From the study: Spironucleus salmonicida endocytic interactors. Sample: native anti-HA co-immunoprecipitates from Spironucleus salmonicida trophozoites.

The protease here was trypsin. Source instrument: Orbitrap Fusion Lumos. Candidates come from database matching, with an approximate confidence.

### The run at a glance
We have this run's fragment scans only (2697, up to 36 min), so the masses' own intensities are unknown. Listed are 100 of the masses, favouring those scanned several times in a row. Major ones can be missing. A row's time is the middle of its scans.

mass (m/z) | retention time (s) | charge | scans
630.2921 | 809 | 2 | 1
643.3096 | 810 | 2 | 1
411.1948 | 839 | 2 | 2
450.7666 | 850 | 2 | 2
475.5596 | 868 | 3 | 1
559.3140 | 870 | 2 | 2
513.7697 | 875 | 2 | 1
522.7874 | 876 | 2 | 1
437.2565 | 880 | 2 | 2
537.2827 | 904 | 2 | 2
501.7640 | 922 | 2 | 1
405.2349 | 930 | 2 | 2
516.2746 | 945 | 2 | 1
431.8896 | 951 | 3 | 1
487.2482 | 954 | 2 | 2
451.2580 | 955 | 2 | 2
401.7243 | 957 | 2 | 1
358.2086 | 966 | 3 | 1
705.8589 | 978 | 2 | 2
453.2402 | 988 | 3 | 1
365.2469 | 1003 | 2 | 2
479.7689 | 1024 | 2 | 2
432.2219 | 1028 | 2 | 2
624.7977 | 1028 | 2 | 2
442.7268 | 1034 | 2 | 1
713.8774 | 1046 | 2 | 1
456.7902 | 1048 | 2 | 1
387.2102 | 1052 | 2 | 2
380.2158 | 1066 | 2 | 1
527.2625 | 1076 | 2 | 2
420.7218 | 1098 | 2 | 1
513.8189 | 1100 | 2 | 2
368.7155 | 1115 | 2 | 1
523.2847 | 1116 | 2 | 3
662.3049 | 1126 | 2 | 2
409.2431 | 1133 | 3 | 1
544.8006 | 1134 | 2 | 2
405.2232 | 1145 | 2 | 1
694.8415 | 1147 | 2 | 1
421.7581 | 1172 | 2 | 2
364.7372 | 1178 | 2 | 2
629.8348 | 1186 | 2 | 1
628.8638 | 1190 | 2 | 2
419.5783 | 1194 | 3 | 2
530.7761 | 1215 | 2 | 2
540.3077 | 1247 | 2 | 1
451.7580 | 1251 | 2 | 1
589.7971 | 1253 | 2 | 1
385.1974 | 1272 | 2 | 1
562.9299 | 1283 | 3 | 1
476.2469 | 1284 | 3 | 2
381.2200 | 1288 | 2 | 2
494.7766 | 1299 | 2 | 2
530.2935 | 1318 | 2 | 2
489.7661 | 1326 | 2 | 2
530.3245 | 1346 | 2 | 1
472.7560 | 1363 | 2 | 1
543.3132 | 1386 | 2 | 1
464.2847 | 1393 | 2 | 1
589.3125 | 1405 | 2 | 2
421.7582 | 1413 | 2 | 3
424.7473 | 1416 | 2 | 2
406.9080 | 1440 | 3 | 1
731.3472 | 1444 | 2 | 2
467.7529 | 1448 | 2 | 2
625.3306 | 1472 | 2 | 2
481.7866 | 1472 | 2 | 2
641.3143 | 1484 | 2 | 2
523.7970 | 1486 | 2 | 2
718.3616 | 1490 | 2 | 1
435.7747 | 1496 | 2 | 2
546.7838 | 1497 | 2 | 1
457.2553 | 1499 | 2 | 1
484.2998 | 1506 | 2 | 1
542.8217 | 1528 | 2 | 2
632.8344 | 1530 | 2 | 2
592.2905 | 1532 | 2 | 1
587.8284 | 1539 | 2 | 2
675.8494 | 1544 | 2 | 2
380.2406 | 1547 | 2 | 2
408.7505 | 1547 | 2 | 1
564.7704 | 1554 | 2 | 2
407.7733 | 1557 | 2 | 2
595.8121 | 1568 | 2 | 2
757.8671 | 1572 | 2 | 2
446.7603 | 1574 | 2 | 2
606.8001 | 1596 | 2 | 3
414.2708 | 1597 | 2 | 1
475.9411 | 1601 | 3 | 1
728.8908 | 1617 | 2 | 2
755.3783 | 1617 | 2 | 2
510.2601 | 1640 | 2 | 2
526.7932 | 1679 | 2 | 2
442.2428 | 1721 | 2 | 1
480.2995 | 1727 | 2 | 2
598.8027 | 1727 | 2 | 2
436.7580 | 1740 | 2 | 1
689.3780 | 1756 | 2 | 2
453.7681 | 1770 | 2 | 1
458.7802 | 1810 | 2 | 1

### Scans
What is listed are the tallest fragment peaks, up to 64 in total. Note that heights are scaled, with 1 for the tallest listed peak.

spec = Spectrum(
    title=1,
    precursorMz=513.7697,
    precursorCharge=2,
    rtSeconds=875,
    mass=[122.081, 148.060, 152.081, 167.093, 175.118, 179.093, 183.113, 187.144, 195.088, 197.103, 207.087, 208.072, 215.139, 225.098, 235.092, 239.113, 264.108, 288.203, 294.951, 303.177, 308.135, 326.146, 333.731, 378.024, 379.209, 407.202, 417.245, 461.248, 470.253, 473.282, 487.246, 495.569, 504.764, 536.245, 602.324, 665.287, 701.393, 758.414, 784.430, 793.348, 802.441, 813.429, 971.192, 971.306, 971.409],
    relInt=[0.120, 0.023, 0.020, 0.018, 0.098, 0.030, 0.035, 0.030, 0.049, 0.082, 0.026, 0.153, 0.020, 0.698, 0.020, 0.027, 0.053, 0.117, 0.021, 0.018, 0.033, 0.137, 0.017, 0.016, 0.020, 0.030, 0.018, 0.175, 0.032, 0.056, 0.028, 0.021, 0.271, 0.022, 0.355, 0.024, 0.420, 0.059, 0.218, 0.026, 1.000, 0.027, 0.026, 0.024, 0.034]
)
Hits:
- SHTVGQELR [99%]
From: Pyruvate-flavodoxin oxidoreductase 4 (SS50377_12070, K7R8N0)
Assigned peaks:
- y1, 175.118
- a2, 197.103
- b2-H2O, 207.087
- b2, 225.098
- internal HT, 239.113
- y2, 288.203
- b3-H2O, 308.135
- b3, 326.146
- b4-H2O, 407.202
- y3, 417.245
- y8-H2O 2+, 461.248
- y8 2+, 470.253
- p-H2O 2+, 504.764
- y5, 602.324
- y6, 701.393
- y7-H2O, 784.430
- y7, 802.441

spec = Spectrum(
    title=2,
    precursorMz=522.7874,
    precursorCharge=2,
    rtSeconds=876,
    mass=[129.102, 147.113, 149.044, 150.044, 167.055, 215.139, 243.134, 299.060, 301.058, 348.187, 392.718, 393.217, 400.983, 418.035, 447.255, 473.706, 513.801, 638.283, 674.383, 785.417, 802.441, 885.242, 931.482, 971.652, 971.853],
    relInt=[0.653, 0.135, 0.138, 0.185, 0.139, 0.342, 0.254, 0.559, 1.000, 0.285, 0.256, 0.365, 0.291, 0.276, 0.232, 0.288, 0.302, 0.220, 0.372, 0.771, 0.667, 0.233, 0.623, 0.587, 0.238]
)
Hits:
- IEQQVVSNK [99%]
From: WD40 domain-containing protein (SS50377_18519, V6LCP2)
Assigned peaks:
- y1-H2O, 129.102
- y1, 147.113
- a2, 215.139
- b2, 243.134
- y3, 348.187
- y7-H2O 2+, 392.718
- y4, 447.255
- y6, 674.383
- y7-NH3, 785.417
- y7, 802.441
- y8, 931.482

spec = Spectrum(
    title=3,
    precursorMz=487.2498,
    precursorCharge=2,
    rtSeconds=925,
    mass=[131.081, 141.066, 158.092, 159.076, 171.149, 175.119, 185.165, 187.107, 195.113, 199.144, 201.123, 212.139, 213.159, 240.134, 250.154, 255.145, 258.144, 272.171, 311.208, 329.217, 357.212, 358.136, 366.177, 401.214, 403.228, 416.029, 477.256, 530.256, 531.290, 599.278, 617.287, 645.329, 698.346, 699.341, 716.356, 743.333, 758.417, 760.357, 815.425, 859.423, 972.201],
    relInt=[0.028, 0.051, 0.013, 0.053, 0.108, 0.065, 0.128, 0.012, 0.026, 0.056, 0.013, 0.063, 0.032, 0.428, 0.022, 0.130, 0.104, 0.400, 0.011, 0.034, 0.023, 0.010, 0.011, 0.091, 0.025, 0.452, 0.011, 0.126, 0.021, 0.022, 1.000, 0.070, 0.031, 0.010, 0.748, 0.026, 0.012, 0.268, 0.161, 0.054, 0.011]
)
Hits:
- GTVVSEEPR [99%]
From: Elongation factor 2 (SS50377_15477, V6LIQ4)
Assigned peaks:
- a2, 131.081
- b2-H2O, 141.066
- y1-NH3, 158.092
- b2, 159.076
- internal VV-CO, 171.149
- y1, 175.119
- internal VS, 187.107
- internal VV, 199.144
- internal TV, 201.123
- b3-H2O, 240.134
- y2-NH3, 255.145
- b3, 258.144
- y2, 272.171
- a4, 329.217
- b4, 357.212
- y3, 401.214
- y4, 530.256
- y5-H2O, 599.278
- y5, 617.287
- y6-H2O, 698.346
- y6, 716.356
- y7, 815.425
Likely also present: LVDNQVER, 2+, precursor 486.76. Ions: b2 213.159, y3 403.228, y4 531.290, y5 645.329, y6 760.357, y7 859.423

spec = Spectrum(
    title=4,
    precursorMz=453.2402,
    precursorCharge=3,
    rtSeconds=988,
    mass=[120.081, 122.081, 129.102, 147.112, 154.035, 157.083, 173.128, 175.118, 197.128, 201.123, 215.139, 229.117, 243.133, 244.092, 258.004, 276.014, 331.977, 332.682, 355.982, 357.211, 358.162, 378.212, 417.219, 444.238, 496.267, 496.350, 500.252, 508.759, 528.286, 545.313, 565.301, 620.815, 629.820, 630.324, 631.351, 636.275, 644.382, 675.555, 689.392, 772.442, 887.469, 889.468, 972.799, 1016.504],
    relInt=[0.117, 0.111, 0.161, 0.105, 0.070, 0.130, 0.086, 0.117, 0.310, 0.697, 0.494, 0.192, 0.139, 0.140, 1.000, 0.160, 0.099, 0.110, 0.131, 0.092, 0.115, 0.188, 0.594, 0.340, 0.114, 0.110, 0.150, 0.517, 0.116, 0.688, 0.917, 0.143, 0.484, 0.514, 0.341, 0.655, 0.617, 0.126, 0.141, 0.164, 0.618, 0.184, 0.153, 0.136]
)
Hits:
- VELEDQVKNQR [99%]
From: Uncharacterized protein (SS50377_18839, V6LB86)
Assigned peaks:
- y1, 175.118
- a2, 201.123
- internal EL-CO, 215.139
- b2, 229.117
- internal EL, 243.133
- internal DQ, 244.092
- internal LED, 358.162
- y6-NH3 2+, 378.212
- y3, 417.219
- y7 2+, 444.238
- y8 2+, 508.759
- y4-NH3, 528.286
- y4, 545.313
- y9 2+, 565.301
- y10-H2O 2+, 620.815
- y10 2+, 629.820
- y10 2+ M+1, 630.324
- y5, 644.382
- y6, 772.442
- y7, 887.469
- y8, 1016.504

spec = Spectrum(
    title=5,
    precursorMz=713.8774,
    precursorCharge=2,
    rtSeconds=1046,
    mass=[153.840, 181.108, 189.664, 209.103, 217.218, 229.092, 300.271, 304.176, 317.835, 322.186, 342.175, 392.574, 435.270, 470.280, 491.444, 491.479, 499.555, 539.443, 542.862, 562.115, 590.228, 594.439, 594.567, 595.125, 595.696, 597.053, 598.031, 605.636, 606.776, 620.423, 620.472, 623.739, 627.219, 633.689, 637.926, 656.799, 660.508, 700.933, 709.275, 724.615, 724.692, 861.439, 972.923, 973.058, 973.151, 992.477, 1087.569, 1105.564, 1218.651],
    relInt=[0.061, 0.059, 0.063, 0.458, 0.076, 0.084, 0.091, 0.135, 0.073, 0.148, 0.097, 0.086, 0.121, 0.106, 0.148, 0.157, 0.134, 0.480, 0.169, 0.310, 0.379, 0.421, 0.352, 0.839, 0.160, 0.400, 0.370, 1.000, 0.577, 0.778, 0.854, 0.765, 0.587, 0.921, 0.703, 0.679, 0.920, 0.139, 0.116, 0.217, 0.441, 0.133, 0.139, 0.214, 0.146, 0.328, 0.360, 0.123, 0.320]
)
Hits:
- HAIIMSNSQQAVK [90%]
From: Uncharacterized protein (SS50377_17735, V6LE19)
Assigned peaks:
- a2, 181.108
- b2, 209.103
- b3-H2O, 304.176
- b3, 322.186
- b4, 435.270
- y8, 861.439
- y9, 992.477
- y10, 1105.564
- y11, 1218.651

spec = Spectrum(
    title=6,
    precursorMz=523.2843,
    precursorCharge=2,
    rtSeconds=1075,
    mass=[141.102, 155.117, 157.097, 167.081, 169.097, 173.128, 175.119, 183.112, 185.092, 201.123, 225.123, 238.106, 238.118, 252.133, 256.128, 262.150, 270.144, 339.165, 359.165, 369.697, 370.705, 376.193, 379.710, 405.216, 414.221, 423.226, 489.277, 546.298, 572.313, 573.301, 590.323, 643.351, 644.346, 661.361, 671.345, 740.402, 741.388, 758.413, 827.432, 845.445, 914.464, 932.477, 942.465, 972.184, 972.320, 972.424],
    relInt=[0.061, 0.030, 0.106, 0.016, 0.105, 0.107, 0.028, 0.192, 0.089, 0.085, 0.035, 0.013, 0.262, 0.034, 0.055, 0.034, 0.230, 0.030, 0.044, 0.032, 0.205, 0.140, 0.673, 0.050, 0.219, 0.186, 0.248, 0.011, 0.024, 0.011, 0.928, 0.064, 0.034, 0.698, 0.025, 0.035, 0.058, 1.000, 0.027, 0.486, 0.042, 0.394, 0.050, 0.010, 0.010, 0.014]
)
Hits:
- LSSPATLNSR [99%]
From: Trypsin (P00761, Sus scrofa), a common contaminant
Assigned peaks:
- internal PA-CO, 141.102
- internal SP-CO, 157.097
- internal SP-H2O, 167.081
- internal PA, 169.097
- a2, 173.128
- y1, 175.119
- b2-H2O, 183.112
- internal SP, 185.092
- b2, 201.123
- internal SPA-H2O, 238.118
- internal SPA, 256.128
- y2, 262.150
- b3-H2O, 270.144
- y3-NH3, 359.165
- y7-H2O 2+, 370.705
- y3, 376.193
- y7 2+, 379.710
- y8-H2O 2+, 414.221
- y8 2+, 423.226
- y4, 489.277
- y5-H2O, 572.313
- y5-NH3, 573.301
- y5, 590.323
- y6-H2O, 643.351
- y6, 661.361
- y7-H2O, 740.402
- y7-NH3, 741.388
- y7, 758.413
- y8-H2O, 827.432
- y8, 845.445
- y9-H2O, 914.464
- y9, 932.477

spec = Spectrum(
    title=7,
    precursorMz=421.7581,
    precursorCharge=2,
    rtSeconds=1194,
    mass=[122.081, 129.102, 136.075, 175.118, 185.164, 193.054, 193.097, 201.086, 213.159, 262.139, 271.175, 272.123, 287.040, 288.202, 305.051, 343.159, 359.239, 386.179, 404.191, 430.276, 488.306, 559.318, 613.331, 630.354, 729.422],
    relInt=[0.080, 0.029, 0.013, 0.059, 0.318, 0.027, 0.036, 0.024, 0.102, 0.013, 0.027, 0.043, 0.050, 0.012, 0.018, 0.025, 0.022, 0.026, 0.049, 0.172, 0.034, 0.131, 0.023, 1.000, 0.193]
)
Hits:
- IVAEAALR [99%]
From: WD40 repeat protein (SS50377_12331, V6LV98)
Assigned peaks:
- y1, 175.118
- a2, 185.164
- internal AE, 201.086
- b2, 213.159
- y2-NH3, 271.175
- internal AEA, 272.123
- y2, 288.202
- internal AEAA, 343.159
- y3, 359.239
- y4, 430.276
- y5, 559.318
- y6-NH3, 613.331
- y6, 630.354
- y7, 729.422

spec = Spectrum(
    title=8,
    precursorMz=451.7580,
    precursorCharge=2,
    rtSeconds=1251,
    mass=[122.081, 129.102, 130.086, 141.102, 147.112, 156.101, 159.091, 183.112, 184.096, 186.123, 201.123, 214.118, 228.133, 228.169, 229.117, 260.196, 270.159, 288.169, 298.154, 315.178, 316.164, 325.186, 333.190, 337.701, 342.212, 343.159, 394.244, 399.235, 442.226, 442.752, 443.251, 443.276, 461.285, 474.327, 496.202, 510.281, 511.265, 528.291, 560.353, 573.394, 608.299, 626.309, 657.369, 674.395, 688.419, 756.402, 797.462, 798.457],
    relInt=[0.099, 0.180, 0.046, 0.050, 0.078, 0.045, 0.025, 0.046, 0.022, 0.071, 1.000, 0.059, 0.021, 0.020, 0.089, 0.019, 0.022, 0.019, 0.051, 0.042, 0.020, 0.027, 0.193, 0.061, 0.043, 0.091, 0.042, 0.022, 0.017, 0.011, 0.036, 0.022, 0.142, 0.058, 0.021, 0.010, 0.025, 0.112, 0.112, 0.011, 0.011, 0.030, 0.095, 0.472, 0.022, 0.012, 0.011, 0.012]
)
Hits:
- DINVKWK [99%]
Assigned peaks:
- y1-H2O, 129.102
- y1-NH3, 130.086
- y1, 147.112
- imm W, 159.091
- internal NV-CO, 186.123
- a2, 201.123
- internal NV, 214.118
- internal IN, 228.133
- internal VK, 228.169
- b2, 229.117
- y2-H2O, 315.178
- y2-NH3, 316.164
- y2, 333.190
- y5 2+, 337.701
- internal NVK, 342.212
- b3, 343.159
- y6 2+, 394.244
- b4, 442.226
- p-H2O 2+, 442.752
- y3-H2O, 443.276
- y3, 461.285
- internal NVKW, 528.291
- y4, 560.353
- y5-NH3, 657.369
- y5, 674.395
- b6, 756.402

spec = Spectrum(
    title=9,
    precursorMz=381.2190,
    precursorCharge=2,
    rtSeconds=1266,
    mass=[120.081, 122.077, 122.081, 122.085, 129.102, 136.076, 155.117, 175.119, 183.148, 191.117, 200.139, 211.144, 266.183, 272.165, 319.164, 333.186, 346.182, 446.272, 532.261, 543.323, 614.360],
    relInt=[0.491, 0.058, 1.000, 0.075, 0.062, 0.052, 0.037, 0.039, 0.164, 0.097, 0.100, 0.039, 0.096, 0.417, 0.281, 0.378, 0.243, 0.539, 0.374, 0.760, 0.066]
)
Hits:
- FAPLGTR [99%]
From: Dynein heavy chain (SS50377_11139, V6M597)
Assigned peaks:
- imm F, 120.081
- y1, 175.119
- internal PL-CO, 183.148
- a2, 191.117
- internal PL, 211.144
- y5 2+, 272.165
- y3, 333.186
- y4, 446.272
- y5, 543.323
- y6, 614.360

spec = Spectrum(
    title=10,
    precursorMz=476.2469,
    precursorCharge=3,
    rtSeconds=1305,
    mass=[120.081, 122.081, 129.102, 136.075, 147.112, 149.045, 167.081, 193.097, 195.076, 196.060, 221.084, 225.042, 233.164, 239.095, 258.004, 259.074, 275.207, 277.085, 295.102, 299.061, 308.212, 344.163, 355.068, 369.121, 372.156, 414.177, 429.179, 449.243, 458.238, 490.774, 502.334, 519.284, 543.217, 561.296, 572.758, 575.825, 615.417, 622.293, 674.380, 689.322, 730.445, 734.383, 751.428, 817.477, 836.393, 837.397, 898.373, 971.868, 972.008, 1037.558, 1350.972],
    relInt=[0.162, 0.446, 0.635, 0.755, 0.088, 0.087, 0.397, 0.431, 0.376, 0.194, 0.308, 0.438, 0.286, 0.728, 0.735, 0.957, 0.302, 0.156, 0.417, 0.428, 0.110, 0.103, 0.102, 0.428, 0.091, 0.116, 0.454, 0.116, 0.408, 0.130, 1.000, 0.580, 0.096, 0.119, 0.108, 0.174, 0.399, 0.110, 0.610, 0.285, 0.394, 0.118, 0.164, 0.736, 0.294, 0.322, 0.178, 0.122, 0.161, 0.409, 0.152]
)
Hits:
- EM[+15.9949]IGYSDLGGIKK [99%]
From: Cell division protein 48 (SS50377_21829, A0A9P8LYG3)
Assigned peaks:
- y1-H2O, 129.102
- imm Y, 136.075
- y1, 147.112
- b2-H2O, 259.074
- y2, 275.207
- b2, 277.085
- y6 2+, 308.212
- b3-H2O, 372.156
- b4-H2O, 429.179
- y9 2+, 490.774
- y5, 502.334
- y10 2+, 519.284
- y11 2+, 575.825
- y6, 615.417
- y7, 730.445
- y8, 817.477
- y10, 1037.558

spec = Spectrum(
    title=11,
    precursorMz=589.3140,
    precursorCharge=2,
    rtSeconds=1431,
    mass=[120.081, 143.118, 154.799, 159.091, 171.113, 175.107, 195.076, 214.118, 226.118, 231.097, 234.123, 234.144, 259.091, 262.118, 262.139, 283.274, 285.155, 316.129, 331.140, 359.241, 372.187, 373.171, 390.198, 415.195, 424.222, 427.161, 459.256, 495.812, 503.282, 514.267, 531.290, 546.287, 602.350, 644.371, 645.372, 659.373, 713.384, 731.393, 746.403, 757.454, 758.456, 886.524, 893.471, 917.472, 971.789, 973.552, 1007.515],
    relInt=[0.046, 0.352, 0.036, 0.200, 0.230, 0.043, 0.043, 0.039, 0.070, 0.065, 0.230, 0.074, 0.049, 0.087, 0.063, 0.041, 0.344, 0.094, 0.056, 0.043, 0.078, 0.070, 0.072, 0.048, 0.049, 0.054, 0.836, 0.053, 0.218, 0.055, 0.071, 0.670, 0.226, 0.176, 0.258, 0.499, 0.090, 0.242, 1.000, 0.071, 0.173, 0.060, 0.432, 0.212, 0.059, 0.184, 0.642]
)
Hits:
- AVNFSLSPQSK [99%]
From: Uncharacterized protein (SS50377_16851, V6LIE2)
Assigned peaks:
- imm F, 120.081
- a2, 143.118
- b2, 171.113
- internal VN, 214.118
- internal PQ, 226.118
- internal NF-CO, 234.123
- y2, 234.144
- internal NF, 262.118
- b3, 285.155
- b4-NH3, 415.195
- y4, 459.256
- y5, 546.287
- y6, 659.373
- y7, 746.403
- y8, 893.471
- y9, 1007.515

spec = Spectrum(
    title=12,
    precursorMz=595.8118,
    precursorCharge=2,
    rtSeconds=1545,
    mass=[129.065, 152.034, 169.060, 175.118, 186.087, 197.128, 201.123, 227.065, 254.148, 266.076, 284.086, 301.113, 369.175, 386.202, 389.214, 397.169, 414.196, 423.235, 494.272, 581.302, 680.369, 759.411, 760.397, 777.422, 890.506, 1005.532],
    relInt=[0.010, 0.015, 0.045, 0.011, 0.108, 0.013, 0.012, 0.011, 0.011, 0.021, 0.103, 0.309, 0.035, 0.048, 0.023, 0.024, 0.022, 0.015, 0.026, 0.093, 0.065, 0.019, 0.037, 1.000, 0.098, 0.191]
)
Hits:
- GQDLPVSAFTR [99%]
From: Pyruvate-flavodoxin oxidoreductase 3 (SS50377_15961, K7REL0)
Assigned peaks:
- b2-NH3, 169.060
- y1, 175.118
- b2, 186.087
- internal PV, 197.128
- b3-NH3, 284.086
- b3, 301.113
- a4, 386.202
- y7 2+, 389.214
- b4-NH3, 397.169
- b4, 414.196
- y3, 423.235
- y4, 494.272
- y5, 581.302
- y6, 680.369
- y7-H2O, 759.411
- y7-NH3, 760.397
- y7, 777.422
- y8, 890.506
- y9, 1005.532

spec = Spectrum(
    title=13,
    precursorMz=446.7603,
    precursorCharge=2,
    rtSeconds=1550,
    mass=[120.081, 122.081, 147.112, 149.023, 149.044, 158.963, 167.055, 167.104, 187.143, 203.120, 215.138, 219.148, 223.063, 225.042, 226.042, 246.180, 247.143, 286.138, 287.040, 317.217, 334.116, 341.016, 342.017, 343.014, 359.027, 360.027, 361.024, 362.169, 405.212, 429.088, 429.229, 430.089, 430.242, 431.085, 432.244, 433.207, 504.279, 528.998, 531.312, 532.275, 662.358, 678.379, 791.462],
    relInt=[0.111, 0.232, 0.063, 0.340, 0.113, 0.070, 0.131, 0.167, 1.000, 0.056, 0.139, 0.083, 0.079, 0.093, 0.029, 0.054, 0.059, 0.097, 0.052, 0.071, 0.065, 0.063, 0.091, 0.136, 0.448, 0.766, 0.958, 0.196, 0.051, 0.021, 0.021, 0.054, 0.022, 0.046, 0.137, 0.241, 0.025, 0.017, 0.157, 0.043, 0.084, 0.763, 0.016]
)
Hits:
- TLFVDAVK [99%]
From: Intraflagellar transport protein 172 (SS50377_13884, V6LNU0)
Assigned peaks:
- imm F, 120.081
- y1, 147.112
- a2, 187.143
- b2, 215.138
- y2, 246.180
- internal VDA, 286.138
- y3, 317.217
- internal FVD, 362.169
- y4, 432.244
- internal FVDA, 433.207
- y5, 531.312
- y6, 678.379
- y7, 791.462

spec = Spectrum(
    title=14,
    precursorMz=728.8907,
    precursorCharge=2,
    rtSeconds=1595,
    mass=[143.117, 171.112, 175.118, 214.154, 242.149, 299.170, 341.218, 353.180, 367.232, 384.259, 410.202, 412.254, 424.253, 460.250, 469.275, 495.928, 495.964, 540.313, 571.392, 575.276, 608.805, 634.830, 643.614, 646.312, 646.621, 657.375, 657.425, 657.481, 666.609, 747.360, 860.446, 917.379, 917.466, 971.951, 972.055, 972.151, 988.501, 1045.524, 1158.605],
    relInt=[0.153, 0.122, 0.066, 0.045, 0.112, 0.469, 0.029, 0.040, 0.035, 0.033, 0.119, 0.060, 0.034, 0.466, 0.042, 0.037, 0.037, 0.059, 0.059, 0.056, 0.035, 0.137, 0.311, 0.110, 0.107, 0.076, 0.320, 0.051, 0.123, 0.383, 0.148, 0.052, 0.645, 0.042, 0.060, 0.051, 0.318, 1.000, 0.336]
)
Hits:
- GLQLGAGLTADGVER [99%]
From: Clathrin heavy chain (SS50377_14164, V6LQ88)
Assigned peaks:
- a2, 143.117
- b2, 171.112
- y1, 175.118
- internal LQ-CO, 214.154
- internal LQ, 242.149
- b3, 299.170
- a4, 384.259
- b4, 412.254
- y4, 460.250
- b5, 469.275
- b6, 540.313
- y5, 575.276
- y13-H2O 2+, 634.830
- y6, 646.312
- y7, 747.360
- y8, 860.446
- y9, 917.466
- y10, 988.501
- y11, 1045.524
- y12, 1158.605

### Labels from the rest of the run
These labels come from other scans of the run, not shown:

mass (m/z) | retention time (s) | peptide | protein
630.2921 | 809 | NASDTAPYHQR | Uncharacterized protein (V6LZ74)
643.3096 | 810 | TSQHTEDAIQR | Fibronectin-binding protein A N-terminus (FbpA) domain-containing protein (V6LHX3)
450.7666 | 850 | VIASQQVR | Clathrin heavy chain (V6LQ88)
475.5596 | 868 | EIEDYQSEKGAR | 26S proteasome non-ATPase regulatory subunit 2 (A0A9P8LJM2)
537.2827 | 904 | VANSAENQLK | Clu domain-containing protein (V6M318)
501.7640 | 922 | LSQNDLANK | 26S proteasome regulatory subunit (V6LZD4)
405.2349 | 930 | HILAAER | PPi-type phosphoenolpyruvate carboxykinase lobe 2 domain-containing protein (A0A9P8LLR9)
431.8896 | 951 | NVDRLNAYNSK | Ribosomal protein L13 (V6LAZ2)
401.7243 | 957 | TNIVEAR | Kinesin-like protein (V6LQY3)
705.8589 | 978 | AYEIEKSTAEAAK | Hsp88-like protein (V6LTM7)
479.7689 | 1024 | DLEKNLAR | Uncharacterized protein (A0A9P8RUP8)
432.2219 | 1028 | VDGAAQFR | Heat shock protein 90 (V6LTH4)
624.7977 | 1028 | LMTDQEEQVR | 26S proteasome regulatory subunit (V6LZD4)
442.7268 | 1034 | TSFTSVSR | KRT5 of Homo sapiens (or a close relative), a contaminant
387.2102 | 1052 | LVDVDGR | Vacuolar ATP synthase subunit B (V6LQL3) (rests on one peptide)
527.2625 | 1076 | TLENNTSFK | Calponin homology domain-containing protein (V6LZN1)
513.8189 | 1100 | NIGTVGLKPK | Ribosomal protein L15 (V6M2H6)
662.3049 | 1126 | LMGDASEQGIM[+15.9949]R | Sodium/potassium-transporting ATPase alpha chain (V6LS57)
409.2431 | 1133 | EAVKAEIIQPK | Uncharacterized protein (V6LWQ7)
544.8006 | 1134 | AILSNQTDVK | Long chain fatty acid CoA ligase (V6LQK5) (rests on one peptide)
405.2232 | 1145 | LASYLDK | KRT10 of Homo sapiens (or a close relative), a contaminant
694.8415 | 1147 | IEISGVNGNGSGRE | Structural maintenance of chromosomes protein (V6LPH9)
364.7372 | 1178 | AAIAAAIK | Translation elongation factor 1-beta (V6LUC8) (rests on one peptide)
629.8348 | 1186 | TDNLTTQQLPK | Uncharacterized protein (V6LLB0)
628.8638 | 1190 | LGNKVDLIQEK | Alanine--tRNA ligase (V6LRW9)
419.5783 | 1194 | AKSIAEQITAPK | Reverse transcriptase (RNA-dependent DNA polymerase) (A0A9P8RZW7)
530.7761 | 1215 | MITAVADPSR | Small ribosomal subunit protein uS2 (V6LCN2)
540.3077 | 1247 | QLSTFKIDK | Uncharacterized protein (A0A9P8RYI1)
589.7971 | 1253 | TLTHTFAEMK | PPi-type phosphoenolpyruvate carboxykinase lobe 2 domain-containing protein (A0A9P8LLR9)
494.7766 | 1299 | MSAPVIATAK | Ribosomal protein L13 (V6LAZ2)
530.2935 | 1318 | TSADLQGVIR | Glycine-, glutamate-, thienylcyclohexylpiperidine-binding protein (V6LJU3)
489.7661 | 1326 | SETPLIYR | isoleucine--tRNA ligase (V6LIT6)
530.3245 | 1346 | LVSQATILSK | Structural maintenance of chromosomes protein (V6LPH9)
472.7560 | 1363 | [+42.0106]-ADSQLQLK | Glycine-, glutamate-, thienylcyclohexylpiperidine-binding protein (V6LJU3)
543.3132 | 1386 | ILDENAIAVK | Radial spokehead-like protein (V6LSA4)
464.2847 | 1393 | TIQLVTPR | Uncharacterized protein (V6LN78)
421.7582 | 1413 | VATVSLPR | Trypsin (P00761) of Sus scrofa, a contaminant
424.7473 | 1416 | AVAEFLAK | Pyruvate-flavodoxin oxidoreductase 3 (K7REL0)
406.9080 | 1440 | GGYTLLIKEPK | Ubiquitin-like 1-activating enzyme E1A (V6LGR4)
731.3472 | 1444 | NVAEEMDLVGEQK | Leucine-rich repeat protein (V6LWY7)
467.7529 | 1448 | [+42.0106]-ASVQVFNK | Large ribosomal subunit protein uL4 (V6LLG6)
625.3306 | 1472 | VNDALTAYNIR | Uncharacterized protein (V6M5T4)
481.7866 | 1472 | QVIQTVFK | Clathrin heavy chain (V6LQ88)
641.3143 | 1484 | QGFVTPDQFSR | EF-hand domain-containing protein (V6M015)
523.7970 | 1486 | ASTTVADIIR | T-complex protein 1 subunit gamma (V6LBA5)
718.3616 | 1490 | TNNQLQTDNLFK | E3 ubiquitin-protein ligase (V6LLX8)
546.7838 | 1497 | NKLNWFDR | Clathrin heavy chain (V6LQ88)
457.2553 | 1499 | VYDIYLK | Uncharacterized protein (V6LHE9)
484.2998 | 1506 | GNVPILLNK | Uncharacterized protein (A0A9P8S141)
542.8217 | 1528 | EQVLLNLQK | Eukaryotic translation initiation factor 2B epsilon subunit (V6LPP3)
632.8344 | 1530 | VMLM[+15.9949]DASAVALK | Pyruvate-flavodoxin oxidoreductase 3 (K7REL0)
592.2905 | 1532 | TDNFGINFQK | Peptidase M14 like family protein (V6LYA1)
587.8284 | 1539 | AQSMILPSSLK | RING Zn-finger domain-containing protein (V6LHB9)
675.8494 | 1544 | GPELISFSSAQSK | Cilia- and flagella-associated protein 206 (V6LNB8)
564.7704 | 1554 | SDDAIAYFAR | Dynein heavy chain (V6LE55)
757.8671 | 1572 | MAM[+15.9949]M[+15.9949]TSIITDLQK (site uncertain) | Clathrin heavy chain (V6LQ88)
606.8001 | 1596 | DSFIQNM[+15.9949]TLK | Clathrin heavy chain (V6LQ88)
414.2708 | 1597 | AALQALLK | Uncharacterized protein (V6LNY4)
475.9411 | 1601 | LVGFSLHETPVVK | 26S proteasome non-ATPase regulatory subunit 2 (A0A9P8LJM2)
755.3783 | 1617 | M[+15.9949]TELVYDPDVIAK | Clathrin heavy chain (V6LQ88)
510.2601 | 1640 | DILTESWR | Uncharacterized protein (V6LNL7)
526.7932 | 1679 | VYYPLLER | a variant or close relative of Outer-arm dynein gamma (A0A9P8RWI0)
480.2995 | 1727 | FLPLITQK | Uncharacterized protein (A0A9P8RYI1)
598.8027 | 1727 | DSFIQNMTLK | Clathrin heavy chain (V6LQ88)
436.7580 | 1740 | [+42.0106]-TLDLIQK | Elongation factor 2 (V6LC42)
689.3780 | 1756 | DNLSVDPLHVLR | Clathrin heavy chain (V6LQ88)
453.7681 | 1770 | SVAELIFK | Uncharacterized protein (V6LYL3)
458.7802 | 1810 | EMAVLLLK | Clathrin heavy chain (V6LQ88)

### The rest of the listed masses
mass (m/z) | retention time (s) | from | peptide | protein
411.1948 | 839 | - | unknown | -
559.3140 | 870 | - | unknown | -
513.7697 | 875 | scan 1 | SHTVGQELR | Pyruvate-flavodoxin oxidoreductase 4 (K7R8N0)
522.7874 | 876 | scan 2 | IEQQVVSNK | WD40 domain-containing protein (V6LCP2)
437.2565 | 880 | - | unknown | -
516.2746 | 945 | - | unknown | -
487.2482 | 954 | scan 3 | GTVVSEEPR | Elongation factor 2 (V6LIQ4)
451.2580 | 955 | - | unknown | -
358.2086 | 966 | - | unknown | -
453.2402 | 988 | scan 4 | VELEDQVKNQR | Uncharacterized protein (V6LB86)
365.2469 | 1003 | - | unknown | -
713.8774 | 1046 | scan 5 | HAIIMSNSQQAVK | Uncharacterized protein (V6LE19)
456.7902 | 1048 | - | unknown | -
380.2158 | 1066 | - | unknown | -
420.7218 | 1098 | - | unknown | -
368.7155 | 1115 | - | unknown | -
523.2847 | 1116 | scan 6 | LSSPATLNSR | Trypsin (P00761) of Sus scrofa, a contaminant
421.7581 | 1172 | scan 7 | IVAEAALR | WD40 repeat protein (V6LV98)
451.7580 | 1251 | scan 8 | DINVKWK | -
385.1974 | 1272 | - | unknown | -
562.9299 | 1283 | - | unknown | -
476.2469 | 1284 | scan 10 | EM[+15.9949]IGYSDLGGIKK | Cell division protein 48 (A0A9P8LYG3)
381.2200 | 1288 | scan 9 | FAPLGTR | Dynein heavy chain (V6M597)
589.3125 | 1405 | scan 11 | AVNFSLSPQSK | Uncharacterized protein (V6LIE2)
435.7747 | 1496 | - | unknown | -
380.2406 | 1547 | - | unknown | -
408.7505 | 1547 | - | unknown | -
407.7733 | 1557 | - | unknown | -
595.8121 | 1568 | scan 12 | GQDLPVSAFTR | Pyruvate-flavodoxin oxidoreductase 3 (K7REL0)
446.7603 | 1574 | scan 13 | TLFVDAVK | Intraflagellar transport protein 172 (V6LNU0)
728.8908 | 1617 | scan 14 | GLQLGAGLTADGVER | Clathrin heavy chain (V6LQ88)
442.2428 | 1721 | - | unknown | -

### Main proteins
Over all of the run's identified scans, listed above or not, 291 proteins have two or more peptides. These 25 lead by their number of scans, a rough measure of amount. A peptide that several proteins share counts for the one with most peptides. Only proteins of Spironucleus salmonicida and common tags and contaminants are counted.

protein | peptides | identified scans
Clathrin heavy chain (SS50377_14164, V6LQ88) | 51 | 78
Outer-arm dynein gamma (SS50377_25678, A0A9P8RWI0) | 33 | 40
PPi-type phosphoenolpyruvate carboxykinase lobe 2 domain-containing protein (SS50377_28347, A0A9P8LLR9) | 30 | 38
Hsp88-like protein (SS50377_12298, V6LTM7) | 24 | 34
Uncharacterized protein (SS50377_27914, A0A9P8RUP8) | 23 | 31
Kinase (SS50377_18486, V6LCH9) | 23 | 29
Pyruvate-flavodoxin oxidoreductase 3 (SS50377_15961, K7REL0) | 22 | 29
Pyruvate-flavodoxin oxidoreductase 4 (SS50377_12070, K7R8N0) | 20 | 29
EF-hand domain-containing protein (SS50377_10286, V6M015) | 22 | 28
Kinesin-like protein (SS50377_14110, V6LQY3) | 20 | 26
Keratin, type II cytoskeletal 1 (KRT1, P04264, Homo sapiens), a common contaminant | 19 | 26
Heat shock protein 70 (SS50377_16516, V6LGV5) | 19 | 26
Glycogen debranching enzyme (SS50377_13803, V6LPQ1) | 22 | 25
Pyruvate-flavodoxin oxidoreductase 2 (SS50377_18347, K7R5F6) | 18 | 25
Elongation factor 2 (SS50377_15477, V6LIQ4) | 18 | 25
Intraflagellar transport protein 122 (SS50377_16101, V6LHS2) | 20 | 22
26S proteasome regulatory subunit (SS50377_13768, V6LZD4) | 18 | 22
Uncharacterized protein (SS50377_16838, V6LG31) | 16 | 22
WD40 and SMC domain-containing protein (SS50377_12942, V6LQX5) | 18 | 21
Beta adaptin (SS50377_16525, V6LGQ5) | 17 | 21
DNA-directed RNA polymerase subunit (SS50377_14760, V6LKV8) | 18 | 20
Uncharacterized protein (SS50377_19135, V6LB14) | 17 | 20
Radial spokehead-like protein (SS50377_16655, V6LH27) | 17 | 20
Keratin, type I cytoskeletal 10 (KRT10, P13645, Homo sapiens), a common contaminant | 16 | 20
Alanine--tRNA ligase (SS50377_12389, V6LRW9) | 16 | 20